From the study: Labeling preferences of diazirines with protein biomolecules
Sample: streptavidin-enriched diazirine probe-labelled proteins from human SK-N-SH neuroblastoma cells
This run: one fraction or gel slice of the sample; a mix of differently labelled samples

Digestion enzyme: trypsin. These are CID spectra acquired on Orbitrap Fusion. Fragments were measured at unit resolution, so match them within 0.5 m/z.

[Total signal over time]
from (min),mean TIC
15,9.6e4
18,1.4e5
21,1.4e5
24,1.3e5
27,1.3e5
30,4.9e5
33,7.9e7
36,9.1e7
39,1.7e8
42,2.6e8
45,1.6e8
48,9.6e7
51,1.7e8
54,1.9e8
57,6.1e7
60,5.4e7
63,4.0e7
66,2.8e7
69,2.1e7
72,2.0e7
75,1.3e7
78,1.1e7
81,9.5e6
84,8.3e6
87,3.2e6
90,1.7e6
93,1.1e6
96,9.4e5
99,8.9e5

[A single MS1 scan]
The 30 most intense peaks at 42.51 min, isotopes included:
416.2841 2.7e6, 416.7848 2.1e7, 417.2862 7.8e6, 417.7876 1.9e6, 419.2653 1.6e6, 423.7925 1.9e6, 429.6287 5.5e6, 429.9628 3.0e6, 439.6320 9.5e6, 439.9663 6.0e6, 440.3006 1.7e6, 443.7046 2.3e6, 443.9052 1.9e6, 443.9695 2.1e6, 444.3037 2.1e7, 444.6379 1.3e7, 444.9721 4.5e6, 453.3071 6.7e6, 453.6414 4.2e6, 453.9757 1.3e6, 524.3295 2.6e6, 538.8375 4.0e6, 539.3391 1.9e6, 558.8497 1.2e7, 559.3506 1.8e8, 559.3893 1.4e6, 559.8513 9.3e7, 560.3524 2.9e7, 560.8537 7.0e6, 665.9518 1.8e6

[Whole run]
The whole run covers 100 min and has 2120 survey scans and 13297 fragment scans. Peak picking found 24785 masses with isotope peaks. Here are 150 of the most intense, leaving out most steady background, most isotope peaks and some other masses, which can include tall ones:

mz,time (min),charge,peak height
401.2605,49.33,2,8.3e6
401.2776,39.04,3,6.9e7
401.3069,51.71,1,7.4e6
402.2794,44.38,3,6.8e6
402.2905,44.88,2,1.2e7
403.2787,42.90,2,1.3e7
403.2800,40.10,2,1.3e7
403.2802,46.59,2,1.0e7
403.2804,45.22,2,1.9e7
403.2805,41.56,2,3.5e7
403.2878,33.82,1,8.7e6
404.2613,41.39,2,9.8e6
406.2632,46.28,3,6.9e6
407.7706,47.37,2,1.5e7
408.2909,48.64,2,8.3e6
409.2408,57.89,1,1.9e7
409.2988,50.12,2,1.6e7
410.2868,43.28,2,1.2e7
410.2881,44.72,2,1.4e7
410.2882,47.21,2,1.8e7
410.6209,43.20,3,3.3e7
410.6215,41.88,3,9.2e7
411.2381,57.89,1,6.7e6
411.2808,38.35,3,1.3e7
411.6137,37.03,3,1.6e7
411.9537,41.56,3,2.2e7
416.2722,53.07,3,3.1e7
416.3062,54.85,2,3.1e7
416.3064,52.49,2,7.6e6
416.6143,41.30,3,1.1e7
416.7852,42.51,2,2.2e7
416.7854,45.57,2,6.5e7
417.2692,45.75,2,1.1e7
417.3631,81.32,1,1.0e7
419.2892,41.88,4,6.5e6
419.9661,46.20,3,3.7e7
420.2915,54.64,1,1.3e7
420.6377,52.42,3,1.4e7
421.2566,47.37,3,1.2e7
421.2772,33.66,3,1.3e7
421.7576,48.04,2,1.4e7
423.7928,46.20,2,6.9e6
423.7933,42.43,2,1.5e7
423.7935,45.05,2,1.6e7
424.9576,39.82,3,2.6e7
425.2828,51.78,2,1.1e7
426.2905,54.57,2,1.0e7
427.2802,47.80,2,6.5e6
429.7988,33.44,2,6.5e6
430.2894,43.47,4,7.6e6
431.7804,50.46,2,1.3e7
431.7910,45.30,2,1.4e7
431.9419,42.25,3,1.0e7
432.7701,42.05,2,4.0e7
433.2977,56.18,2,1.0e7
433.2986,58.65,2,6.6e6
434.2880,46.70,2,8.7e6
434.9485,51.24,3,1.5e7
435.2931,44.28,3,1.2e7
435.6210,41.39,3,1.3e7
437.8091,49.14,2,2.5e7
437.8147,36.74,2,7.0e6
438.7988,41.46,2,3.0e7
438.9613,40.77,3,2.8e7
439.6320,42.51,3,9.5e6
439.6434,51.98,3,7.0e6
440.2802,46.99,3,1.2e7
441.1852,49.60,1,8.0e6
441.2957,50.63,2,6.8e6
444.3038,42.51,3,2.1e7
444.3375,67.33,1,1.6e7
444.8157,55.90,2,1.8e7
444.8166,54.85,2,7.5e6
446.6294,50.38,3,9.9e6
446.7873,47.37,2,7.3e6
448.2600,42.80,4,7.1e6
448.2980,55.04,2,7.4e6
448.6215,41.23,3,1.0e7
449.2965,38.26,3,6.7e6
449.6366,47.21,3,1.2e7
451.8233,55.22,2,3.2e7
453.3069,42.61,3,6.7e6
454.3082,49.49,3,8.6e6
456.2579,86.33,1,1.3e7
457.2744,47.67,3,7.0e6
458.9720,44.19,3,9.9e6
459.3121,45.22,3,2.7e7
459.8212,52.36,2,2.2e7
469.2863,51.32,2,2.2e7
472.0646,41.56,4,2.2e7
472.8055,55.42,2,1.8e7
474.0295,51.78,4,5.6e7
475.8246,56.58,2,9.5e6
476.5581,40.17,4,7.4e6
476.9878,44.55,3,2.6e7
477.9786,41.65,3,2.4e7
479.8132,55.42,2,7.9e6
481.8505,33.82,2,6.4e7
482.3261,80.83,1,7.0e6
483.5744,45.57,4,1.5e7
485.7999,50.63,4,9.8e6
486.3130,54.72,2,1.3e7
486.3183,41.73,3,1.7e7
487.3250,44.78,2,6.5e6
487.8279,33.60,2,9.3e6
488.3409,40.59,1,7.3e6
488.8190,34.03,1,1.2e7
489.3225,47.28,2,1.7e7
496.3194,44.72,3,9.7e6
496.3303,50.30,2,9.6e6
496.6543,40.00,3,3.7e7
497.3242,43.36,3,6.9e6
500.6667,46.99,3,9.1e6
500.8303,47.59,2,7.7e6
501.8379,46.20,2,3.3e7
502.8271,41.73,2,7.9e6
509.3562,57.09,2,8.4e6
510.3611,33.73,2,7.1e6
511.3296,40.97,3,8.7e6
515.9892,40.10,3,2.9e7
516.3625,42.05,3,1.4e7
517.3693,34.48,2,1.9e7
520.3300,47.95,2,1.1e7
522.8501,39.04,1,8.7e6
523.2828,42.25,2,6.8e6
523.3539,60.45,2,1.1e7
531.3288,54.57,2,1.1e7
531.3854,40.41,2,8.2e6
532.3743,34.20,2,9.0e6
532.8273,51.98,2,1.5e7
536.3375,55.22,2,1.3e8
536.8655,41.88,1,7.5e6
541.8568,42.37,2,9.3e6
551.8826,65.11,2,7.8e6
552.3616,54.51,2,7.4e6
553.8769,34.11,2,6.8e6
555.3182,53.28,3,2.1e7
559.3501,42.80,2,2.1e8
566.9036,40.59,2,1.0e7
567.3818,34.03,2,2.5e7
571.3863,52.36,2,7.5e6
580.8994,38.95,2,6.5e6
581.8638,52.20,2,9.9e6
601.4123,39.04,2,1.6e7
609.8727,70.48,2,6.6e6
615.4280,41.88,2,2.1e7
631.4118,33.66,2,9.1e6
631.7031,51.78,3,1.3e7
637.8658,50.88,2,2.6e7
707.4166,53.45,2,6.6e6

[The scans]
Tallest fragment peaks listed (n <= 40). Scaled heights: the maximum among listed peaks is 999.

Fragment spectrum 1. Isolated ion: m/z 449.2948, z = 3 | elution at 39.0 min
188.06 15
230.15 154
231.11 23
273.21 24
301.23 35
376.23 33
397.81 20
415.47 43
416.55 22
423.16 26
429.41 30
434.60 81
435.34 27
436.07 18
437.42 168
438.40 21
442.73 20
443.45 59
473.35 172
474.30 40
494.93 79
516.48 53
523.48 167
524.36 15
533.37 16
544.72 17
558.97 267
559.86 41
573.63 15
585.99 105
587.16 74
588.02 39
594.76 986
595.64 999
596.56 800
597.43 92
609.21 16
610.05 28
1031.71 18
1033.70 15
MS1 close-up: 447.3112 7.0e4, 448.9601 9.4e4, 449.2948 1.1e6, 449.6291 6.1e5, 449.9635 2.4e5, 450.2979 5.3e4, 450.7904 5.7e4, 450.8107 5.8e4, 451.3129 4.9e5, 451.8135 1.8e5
What each peak is: 376.23 is y(1), 473.35 is y(2), 494.93 is y(5) 2+, 523.48 is y(6) 2+, 301.23 is b(1), 415.47 is b(3), 516.48 is b(4), 437.42 is b(5) 2+, 273.21 is a(1), 443.45 is precursor-H2O 3+, 474.30 is y(2) M+1
Candidate: (+229.16)-AGGTK(+229.16)PK(+229.16)
Conf.: 90%

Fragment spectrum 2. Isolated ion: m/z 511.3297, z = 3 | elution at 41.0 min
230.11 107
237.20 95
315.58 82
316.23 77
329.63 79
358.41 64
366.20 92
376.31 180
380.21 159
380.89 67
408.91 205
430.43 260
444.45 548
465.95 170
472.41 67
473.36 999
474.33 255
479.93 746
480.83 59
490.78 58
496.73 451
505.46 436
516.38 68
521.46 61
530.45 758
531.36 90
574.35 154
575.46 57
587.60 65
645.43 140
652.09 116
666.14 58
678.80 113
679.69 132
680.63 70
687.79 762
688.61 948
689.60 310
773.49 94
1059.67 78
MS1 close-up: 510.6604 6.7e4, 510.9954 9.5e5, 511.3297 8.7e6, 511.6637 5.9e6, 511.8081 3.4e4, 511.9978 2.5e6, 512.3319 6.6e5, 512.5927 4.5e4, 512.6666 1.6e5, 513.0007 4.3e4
What each peak is: 376.31 is y(1), 473.36 is y(2), 237.20 is y(2) 2+, 574.35 is y(3), 645.43 is y(4), 773.49 is y(6), 587.60 is b(1), 329.63 is b(2) 2+, 380.21 is b(3) 2+, 408.91 is b(4) 2+, 444.45 is b(5) 2+, 479.93 is b(6) 2+, 1059.67 is b(7), 530.45 is b(7) 2+, 521.46 is b(7)-H2O 2+, 505.46 is precursor-H2O 3+, 474.33 is y(2) M+1, 575.46 is y(3) M+1
Candidate: (+229.16)-K(+229.16)ATGAATPK(+229.16)
Conf.: 99%

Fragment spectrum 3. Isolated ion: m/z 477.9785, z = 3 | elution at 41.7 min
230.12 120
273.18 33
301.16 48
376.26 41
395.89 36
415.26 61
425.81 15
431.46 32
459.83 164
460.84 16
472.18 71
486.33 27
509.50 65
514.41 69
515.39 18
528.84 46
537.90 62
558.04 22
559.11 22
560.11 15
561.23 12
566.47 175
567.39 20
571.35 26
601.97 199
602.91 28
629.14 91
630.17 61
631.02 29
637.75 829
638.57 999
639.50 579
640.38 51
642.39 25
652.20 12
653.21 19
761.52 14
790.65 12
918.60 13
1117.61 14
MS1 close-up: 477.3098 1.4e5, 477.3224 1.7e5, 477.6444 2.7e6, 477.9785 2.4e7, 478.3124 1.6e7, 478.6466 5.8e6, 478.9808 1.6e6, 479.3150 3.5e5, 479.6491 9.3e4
What each peak is: 376.26 is y(1), 395.89 is y(3) 2+, 431.46 is y(4) 2+, 918.60 is y(5), 459.83 is y(5) 2+, 509.50 is y(6) 2+, 566.47 is y(7) 2+, 301.16 is b(1), 415.26 is b(2), 514.41 is b(3), 571.35 is b(4), 642.39 is b(5), 528.84 is b(7) 2+, 273.18 is a(1), 486.33 is a(3), 472.18 is precursor-H2O 3+, 515.39 is b(3) M+1
Candidate: (+229.16)-ANVGAGK(+229.16)K(+229.16)
Conf.: 99%

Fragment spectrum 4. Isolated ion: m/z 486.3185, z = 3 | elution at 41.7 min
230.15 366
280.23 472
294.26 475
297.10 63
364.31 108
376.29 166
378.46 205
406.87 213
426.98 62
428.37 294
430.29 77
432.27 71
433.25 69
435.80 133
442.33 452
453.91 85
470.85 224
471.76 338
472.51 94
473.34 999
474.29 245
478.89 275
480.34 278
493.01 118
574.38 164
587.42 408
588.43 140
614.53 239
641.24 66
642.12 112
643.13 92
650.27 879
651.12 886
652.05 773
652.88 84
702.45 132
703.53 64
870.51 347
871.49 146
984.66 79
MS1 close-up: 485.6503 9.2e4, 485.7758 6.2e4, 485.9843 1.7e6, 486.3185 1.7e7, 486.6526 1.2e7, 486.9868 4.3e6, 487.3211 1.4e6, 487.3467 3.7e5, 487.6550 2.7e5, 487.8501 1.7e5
What each peak is: 376.29 is y(1), 473.34 is y(2), 574.38 is y(3), 702.45 is y(5), 870.51 is y(7), 435.80 is y(7) 2+, 587.42 is b(1), 294.26 is b(1) 2+, 406.87 is b(4) 2+, 442.33 is b(5) 2+, 984.66 is b(6), 493.01 is b(6) 2+, 426.98 is y(7)-H2O 2+, 378.46 is b(3) 2+ or y(6)-H2O 2+, 480.34 is precursor-H2O 3+, 474.29 is y(2) M+1, 588.43 is b(1) M+1, 703.53 is y(5) M+1, 871.49 is y(7) M+1
Candidate: (+229.16)-K(+229.16)PAGATPK(+229.16)
Conf.: 99%

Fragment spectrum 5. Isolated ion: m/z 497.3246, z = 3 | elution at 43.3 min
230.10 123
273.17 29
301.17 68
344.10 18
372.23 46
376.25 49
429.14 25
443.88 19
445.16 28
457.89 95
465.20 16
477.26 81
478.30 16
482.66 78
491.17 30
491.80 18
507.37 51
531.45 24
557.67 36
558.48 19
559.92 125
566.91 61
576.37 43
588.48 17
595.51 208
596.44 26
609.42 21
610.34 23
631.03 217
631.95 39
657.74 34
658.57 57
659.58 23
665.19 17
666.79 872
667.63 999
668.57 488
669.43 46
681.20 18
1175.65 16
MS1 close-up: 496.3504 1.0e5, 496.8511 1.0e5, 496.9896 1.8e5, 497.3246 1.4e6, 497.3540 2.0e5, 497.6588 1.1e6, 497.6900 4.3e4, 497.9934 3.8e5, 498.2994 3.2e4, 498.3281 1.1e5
What each peak is: 376.25 is y(1), 477.26 is y(2), 576.37 is y(3), 531.45 is y(6) 2+, 559.92 is y(7) 2+, 595.51 is y(8) 2+, 301.17 is b(1), 372.23 is b(2), 429.14 is b(3), 457.89 is b(6) 2+, 507.37 is b(7) 2+, 230.10 is y(2)-H2O 2+, 273.17 is a(1), 478.30 is y(2) M+1
Candidate: (+229.16)-AAGAGK(+229.16)VTK(+229.16)
Conf.: 99%

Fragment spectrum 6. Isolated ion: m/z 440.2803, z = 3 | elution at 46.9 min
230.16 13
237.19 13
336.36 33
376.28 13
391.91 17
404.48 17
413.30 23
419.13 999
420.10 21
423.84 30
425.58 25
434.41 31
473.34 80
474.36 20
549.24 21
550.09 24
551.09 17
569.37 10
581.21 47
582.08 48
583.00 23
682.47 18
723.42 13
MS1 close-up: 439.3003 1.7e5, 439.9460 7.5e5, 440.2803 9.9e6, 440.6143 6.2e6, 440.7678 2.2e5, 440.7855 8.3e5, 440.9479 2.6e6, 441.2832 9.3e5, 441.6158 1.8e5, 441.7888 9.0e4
What each peak is: 473.34 is y(2), 423.84 is b(5) 2+, 434.41 is precursor-H2O 3+, 474.36 is y(2) M+1
Candidate: (+229.16)-RVTIM(+15.99)PK(+229.16)
Conf.: 90%

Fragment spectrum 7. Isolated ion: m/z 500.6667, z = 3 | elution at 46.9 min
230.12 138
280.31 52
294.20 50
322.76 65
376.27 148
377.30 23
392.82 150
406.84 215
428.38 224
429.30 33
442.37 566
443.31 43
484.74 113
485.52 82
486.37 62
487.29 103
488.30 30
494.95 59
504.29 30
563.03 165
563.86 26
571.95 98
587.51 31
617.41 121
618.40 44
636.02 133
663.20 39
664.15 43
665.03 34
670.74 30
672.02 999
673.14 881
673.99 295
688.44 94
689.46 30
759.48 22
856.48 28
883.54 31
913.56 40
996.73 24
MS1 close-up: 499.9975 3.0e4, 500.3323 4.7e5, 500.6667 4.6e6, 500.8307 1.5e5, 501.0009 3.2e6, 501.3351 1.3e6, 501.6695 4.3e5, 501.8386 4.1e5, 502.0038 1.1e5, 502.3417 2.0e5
What each peak is: 376.27 is y(1), 504.29 is y(2), 617.41 is y(3), 688.44 is y(4), 759.48 is y(5), 856.48 is y(6), 913.56 is y(7), 587.51 is b(1), 294.20 is b(1) 2+, 322.76 is b(2) 2+, 406.84 is b(4) 2+, 883.54 is b(5), 442.37 is b(5) 2+, 996.73 is b(6), 563.03 is b(7) 2+, 487.29 is y(2)-NH3, 494.95 is precursor-H2O 3+, 377.30 is y(1) M+1, 488.30 is y(2)-NH3 M+1, 618.40 is y(3) M+1, 689.46 is y(4) M+1
Candidate: (+229.16)-K(+229.16)GPAAIQK(+229.16)
Conf.: 99%

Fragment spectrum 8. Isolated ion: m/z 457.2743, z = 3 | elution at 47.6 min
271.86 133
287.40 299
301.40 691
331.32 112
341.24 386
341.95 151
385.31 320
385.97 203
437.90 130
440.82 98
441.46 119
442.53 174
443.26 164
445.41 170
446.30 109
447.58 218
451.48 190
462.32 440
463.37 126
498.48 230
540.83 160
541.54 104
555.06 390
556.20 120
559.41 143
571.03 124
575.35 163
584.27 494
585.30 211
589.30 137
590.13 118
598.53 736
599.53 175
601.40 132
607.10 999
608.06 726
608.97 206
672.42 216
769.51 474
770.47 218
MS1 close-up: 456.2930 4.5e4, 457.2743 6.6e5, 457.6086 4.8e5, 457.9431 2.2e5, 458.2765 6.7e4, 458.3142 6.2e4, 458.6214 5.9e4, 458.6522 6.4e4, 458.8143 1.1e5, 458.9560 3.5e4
What each peak is: 462.32 is y(4), 575.35 is y(5), 672.42 is y(6), 769.51 is y(7), 385.31 is y(7) 2+, 331.32 is b(1), 601.40 is b(3), 301.40 is b(3) 2+, 498.48 is b(7) 2+, 555.06 is b(8) 2+, 598.53 is b(9) 2+, 451.48 is precursor-H2O 3+, 770.47 is y(7) M+1
Candidate: (+229.16)-TNRPPLSLSR
Conf.: 99%

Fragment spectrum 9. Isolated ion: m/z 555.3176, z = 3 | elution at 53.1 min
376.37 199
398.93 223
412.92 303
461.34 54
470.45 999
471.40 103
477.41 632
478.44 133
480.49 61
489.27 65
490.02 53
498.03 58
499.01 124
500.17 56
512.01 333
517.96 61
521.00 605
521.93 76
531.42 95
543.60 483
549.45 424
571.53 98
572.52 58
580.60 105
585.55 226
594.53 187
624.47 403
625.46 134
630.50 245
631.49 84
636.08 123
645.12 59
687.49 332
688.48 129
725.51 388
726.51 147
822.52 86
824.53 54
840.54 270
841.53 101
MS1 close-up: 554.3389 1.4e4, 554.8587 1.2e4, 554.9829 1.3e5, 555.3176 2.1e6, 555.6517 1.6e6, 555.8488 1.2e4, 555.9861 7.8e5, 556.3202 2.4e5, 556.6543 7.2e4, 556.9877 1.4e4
What each peak is: 376.37 is y(1), 477.41 is y(2), 624.47 is y(3), 725.51 is y(4), 840.54 is y(5), 489.27 is y(6) 2+, 517.96 is y(7) 2+, 531.42 is b(3), 630.50 is b(4), 687.49 is b(5), 824.53 is b(6), 412.92 is b(6) 2+, 470.45 is b(7) 2+, 521.00 is b(8) 2+, 594.53 is b(9) 2+, 645.12 is b(10) 2+, 822.52 is y(5)-H2O, 480.49 is y(6)-H2O 2+, 461.34 is b(7)-H2O 2+, 512.01 is b(8)-H2O 2+, 585.55 is b(9)-H2O 2+, 636.08 is b(10)-H2O 2+, 549.45 is precursor-H2O 3+, 478.44 is y(2) M+1, 625.46 is y(3) M+1, 631.49 is b(4) M+1, 688.48 is b(5) M+1, 726.51 is y(4) M+1, 841.53 is y(5) M+1
Candidate: (+229.16)-STLVGHDTFTK(+229.16)
Conf.: 99%

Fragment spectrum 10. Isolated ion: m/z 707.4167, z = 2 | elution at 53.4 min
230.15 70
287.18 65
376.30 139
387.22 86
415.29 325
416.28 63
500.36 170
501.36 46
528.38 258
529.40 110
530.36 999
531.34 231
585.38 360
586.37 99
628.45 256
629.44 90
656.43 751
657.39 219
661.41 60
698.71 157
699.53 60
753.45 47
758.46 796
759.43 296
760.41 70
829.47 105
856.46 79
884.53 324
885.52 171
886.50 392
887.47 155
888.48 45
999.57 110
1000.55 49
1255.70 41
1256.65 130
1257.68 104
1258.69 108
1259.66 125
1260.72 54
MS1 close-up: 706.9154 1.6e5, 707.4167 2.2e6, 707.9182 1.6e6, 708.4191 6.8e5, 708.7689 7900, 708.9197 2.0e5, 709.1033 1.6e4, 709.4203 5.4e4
What each peak is: 376.30 is y(1), 530.36 is y(3), 661.41 is y(4), 758.46 is y(5), 829.47 is y(6), 886.50 is y(7), 999.57 is y(8), 287.18 is b(1), 415.29 is b(2), 528.38 is b(3), 585.38 is b(4), 656.43 is b(5), 753.45 is b(6), 884.53 is b(7), 387.22 is a(2), 500.36 is a(3), 628.45 is a(5), 856.46 is a(7), 698.71 is precursor-H2O 2+, 529.40 is b(3) M+1, 531.34 is y(3) M+1, 586.37 is b(4) M+1, 657.39 is b(5) M+1, 759.43 is y(5) M+1, 885.52 is b(7) M+1, 887.47 is y(7) M+1, 1000.55 is y(8) M+1
Candidate: (+229.16)-GQIGAPMPGK(+229.16)
Conf.: 99%

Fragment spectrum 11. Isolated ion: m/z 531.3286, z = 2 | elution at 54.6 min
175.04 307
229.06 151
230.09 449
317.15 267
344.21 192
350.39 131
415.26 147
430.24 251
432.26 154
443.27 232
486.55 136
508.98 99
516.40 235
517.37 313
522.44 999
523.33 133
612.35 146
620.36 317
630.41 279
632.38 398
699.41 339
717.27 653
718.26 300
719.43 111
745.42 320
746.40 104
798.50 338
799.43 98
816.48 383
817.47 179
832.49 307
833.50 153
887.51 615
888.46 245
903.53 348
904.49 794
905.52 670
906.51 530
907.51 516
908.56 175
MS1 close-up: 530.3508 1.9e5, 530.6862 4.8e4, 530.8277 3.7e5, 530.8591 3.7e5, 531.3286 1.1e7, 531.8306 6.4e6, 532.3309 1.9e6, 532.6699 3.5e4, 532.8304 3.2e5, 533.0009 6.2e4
What each peak is: 175.04 is y(1), 432.26 is y(4), 632.38 is y(6), 745.42 is y(7), 317.15 is b(1), 430.24 is b(2), 517.37 is b(3), 630.41 is b(4), 717.27 is b(5), 816.48 is b(6), 887.51 is b(7), 229.06 is y(2)-NH3, 415.26 is y(4)-NH3, 612.35 is b(4)-H2O, 699.41 is b(5)-H2O, 798.50 is b(6)-H2O, 522.44 is precursor-H2O 2+, 718.26 is b(5) M+1, 746.40 is y(7) M+1, 799.43 is b(6)-H2O M+1, 817.47 is b(6) M+1, 888.46 is b(7) M+1
Candidate: (+229.16)-SISISVAR
Conf.: 99%

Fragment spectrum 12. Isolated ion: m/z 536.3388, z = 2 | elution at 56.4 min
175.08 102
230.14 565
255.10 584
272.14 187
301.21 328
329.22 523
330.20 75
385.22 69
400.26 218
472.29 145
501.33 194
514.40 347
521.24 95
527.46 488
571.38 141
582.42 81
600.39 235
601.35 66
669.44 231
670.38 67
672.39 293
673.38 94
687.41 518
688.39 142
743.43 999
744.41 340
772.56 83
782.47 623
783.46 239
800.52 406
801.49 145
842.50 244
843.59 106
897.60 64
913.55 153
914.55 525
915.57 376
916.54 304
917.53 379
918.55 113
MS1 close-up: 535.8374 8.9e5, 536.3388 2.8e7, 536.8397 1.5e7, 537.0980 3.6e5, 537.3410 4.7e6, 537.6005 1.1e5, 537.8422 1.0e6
What each peak is: 175.08 is y(1), 272.14 is y(2), 385.22 is y(3), 472.29 is y(4), 571.38 is y(5), 672.39 is y(6), 743.43 is y(7), 329.22 is b(1), 400.26 is b(2), 501.33 is b(3), 600.39 is b(4), 687.41 is b(5), 800.52 is b(6), 897.60 is b(7), 255.10 is y(2)-NH3, 582.42 is b(4)-H2O, 669.44 is b(5)-H2O, 782.47 is b(6)-H2O, 301.21 is a(1), 527.46 is precursor-H2O 2+, 601.35 is b(4) M+1, 673.38 is y(6) M+1, 688.39 is b(5) M+1, 744.41 is y(7) M+1, 783.46 is b(6)-H2O M+1, 801.49 is b(6) M+1
Candidate: (+229.16)-VATVSLPR
Conf.: 99%

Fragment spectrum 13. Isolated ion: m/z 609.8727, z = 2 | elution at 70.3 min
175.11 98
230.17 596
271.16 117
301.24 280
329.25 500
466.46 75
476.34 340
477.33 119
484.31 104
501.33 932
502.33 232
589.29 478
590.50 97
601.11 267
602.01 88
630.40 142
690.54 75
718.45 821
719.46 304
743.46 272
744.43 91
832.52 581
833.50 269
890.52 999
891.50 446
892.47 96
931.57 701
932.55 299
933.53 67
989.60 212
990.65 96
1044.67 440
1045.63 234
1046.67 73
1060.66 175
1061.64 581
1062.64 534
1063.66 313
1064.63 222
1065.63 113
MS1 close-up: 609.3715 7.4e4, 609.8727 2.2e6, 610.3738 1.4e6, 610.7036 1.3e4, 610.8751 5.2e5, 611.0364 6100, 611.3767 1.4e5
What each peak is: 175.11 is y(1), 501.33 is y(4), 630.40 is y(5), 743.46 is y(6), 890.52 is y(7), 329.25 is b(1), 476.34 is b(2), 589.29 is b(3), 718.45 is b(4), 832.52 is b(5), 931.57 is b(6), 1044.67 is b(7), 271.16 is y(2)-NH3, 484.31 is y(4)-NH3, 301.24 is a(1), 690.54 is a(4), 601.11 is precursor-H2O 2+, 477.33 is b(2) M+1, 502.33 is y(4) M+1, 719.46 is b(4) M+1, 744.43 is y(6) M+1, 833.50 is b(5) M+1, 891.50 is y(7) M+1, 932.55 is b(6) M+1, 1045.63 is b(7) M+1
Candidate: (+229.16)-VFLENVIR
Conf.: 99%

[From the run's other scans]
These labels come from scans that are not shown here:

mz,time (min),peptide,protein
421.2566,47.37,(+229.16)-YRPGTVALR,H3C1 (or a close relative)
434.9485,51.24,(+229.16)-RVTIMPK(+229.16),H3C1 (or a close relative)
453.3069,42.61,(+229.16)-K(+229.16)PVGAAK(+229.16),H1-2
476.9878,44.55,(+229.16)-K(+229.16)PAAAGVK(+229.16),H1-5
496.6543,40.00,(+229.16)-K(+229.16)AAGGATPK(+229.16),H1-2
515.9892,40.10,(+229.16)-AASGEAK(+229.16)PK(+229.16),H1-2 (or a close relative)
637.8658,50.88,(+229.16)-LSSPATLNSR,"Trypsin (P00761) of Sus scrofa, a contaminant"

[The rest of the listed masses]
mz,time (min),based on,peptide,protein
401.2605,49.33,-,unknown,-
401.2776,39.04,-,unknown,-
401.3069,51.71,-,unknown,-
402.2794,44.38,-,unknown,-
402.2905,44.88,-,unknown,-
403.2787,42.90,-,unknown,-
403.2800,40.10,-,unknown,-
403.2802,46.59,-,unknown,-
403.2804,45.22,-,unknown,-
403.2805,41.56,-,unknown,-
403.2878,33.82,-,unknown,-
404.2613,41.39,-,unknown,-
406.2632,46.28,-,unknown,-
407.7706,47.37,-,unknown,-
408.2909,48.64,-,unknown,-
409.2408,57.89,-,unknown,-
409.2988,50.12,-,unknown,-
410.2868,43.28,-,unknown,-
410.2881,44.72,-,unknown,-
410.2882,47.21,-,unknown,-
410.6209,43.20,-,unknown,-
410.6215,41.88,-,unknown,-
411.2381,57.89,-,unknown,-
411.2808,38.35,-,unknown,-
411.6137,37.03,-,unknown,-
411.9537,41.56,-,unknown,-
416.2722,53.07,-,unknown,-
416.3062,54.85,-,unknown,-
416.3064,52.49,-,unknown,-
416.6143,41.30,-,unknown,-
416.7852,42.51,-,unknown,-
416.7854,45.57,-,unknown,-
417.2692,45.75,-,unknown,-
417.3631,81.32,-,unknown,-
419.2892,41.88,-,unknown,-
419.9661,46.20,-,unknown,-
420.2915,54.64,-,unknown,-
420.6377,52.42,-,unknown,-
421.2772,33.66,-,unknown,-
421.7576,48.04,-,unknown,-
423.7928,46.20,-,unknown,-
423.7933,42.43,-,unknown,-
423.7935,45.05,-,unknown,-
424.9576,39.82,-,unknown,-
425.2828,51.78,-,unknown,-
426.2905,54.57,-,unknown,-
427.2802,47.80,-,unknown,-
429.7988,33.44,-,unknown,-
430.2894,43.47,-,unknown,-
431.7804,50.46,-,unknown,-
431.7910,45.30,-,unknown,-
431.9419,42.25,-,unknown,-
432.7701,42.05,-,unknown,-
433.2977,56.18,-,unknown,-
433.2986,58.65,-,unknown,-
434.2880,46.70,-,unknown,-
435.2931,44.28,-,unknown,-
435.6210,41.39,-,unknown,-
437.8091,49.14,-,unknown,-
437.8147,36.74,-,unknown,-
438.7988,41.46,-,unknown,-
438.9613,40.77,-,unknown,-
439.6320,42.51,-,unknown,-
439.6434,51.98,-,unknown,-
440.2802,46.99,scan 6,(+229.16)-RVTIM(+15.99)PK(+229.16),H3C1 (or a close relative)
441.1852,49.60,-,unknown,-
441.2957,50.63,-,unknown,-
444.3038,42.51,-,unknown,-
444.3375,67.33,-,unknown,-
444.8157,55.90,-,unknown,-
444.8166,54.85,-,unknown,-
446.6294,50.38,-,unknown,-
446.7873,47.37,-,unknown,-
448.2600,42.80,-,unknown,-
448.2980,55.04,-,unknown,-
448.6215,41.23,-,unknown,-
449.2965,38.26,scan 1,(+229.16)-AGGTK(+229.16)PK(+229.16),H1-2
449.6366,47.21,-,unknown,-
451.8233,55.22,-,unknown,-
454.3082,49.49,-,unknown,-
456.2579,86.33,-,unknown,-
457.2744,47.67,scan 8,(+229.16)-TNRPPLSLSR,RPL18
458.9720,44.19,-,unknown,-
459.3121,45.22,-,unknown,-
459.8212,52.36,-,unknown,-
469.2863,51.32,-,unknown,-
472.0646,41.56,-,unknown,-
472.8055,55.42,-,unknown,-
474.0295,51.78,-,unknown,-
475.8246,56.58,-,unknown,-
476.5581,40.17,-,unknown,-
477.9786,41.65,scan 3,(+229.16)-ANVGAGK(+229.16)K(+229.16),RPS24
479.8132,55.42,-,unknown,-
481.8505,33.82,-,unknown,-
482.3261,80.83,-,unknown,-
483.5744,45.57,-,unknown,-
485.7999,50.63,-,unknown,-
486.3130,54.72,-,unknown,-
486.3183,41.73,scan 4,(+229.16)-K(+229.16)PAGATPK(+229.16),H1-5
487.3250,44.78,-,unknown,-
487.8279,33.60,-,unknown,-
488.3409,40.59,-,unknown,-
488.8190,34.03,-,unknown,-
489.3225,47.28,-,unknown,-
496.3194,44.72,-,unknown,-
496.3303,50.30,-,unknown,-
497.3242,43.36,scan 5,(+229.16)-AAGAGK(+229.16)VTK(+229.16),EEF1A1 (or a close relative)
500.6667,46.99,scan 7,(+229.16)-K(+229.16)GPAAIQK(+229.16),"KRT9 (or a close relative), a contaminant"
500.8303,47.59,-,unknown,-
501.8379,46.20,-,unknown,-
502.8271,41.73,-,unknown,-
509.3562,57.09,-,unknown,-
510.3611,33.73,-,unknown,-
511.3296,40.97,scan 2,(+229.16)-K(+229.16)ATGAATPK(+229.16),H1-4
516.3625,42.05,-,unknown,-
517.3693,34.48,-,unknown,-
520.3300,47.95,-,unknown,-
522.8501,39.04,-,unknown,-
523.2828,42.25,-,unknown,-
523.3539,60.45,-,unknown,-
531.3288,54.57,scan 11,(+229.16)-SISISVAR,"KRT1 (or a close relative), a contaminant"
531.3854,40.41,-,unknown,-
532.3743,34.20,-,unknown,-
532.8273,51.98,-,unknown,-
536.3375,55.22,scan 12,(+229.16)-VATVSLPR,"Trypsin (P00761) of Sus scrofa, a contaminant"
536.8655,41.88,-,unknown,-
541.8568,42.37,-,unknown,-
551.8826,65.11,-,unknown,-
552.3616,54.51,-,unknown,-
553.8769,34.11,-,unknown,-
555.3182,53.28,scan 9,(+229.16)-STLVGHDTFTK(+229.16),"Streptavidin (P22629) of Streptomyces avidinii, a contaminant"
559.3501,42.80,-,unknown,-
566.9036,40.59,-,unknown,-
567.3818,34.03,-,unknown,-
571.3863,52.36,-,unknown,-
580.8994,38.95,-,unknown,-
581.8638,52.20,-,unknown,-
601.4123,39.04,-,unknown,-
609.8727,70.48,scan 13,(+229.16)-VFLENVIR,H4C1
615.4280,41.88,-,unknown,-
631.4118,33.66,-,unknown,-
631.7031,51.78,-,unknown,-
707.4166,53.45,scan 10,(+229.16)-GQIGAPMPGK(+229.16),PC

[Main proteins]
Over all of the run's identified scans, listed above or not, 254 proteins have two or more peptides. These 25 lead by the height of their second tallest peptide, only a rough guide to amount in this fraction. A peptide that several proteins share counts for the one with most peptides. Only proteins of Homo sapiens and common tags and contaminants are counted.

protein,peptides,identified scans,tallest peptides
"Histone H1.2 (H1-2, P16403)",20,68,3.7e7 2.9e7 1.5e7
"Trypsin (P00761, Sus scrofa), a common contaminant",10,54,1.3e8 2.6e7 3.0e6
"Histone H1.5 (H1-5, P16401)",13,43,2.6e7 1.7e7 4.0e6
"Histone H3.1 (H3C1, P68431) (or a close relative)",8,18,1.5e7 1.2e7 1.0e6
"Actin, cytoplasmic 2 (ACTG1, P63261) (or a close relative)",16,54,1.1e7 8.8e6 6.0e6
"Histone H4 (H4C1, P62805)",17,49,1.2e7 6.6e6 2.1e6
"Keratin, type II cytoskeletal 1 (KRT1, P04264), a common contaminant",28,69,1.1e7 6.4e6 2.8e6
"Pyruvate carboxylase, mitochondrial (PC, P11498)",27,77,6.6e6 6.1e6 4.7e6
"Histone H1.4 (H1-4, P10412)",5,15,8.7e6 6.0e6 2.7e6
"Keratin, type I cytoskeletal 9 (KRT9, P35527), a common contaminant",14,26,9.1e6 5.4e6 3.7e6
"Keratin, type I cytoskeletal 10 (KRT10, P13645), a common contaminant",17,45,5.2e6 4.5e6 4.2e6
"Large ribosomal subunit protein uL2 (RPL8, P62917)",6,13,6.0e6 4.2e6 2.6e6
"Keratin, type II cytoskeletal 2 epidermal (KRT2, P35908), a common contaminant",12,29,4.6e6 3.6e6 1.7e6
"Elongation factor 1-alpha 1 (EEF1A1, P68104) (or a close relative)",17,35,6.9e6 3.5e6 2.9e6
"Streptavidin (P22629, Streptomyces avidinii), a common contaminant",20,102,2.1e7 3.3e6 2.9e6
"Histone H2B type 1-L (H2BC13, Q99880) (or a close relative)",11,48,7.6e6 3.0e6 1.8e6
"Tubulin alpha-1B chain (TUBA1B, P68363) (or a close relative)",16,31,4.3e6 2.6e6 8.7e5
"Large ribosomal subunit protein uL4 (RPL4, P36578)",15,33,5.8e6 2.4e6 1.7e6
"Glyceraldehyde-3-phosphate dehydrogenase (GAPDH, P04406)",16,36,3.8e6 2.2e6 1.9e6
"Propionyl-CoA carboxylase alpha chain, mitochondrial (PCCA, P05165)",12,32,3.6e6 2.1e6 1.6e6
"Large ribosomal subunit protein uL13 (RPL13A, P40429)",9,21,2.0e6 1.7e6 1.4e6
"Histone H1.3 (H1-3, P16402)",7,16,5.9e6 1.7e6 1.2e6
"Tubulin beta chain (TUBB, P07437)",16,45,1.9e6 1.6e6 1.5e6
"Small ribosomal subunit protein eS4, X isoform (RPS4X, P62701)",6,11,1.6e6 1.6e6 5.6e5
"Heat shock protein HSP 90-beta (HSP90AB1, P08238)",10,24,5.1e6 1.5e6 1.4e6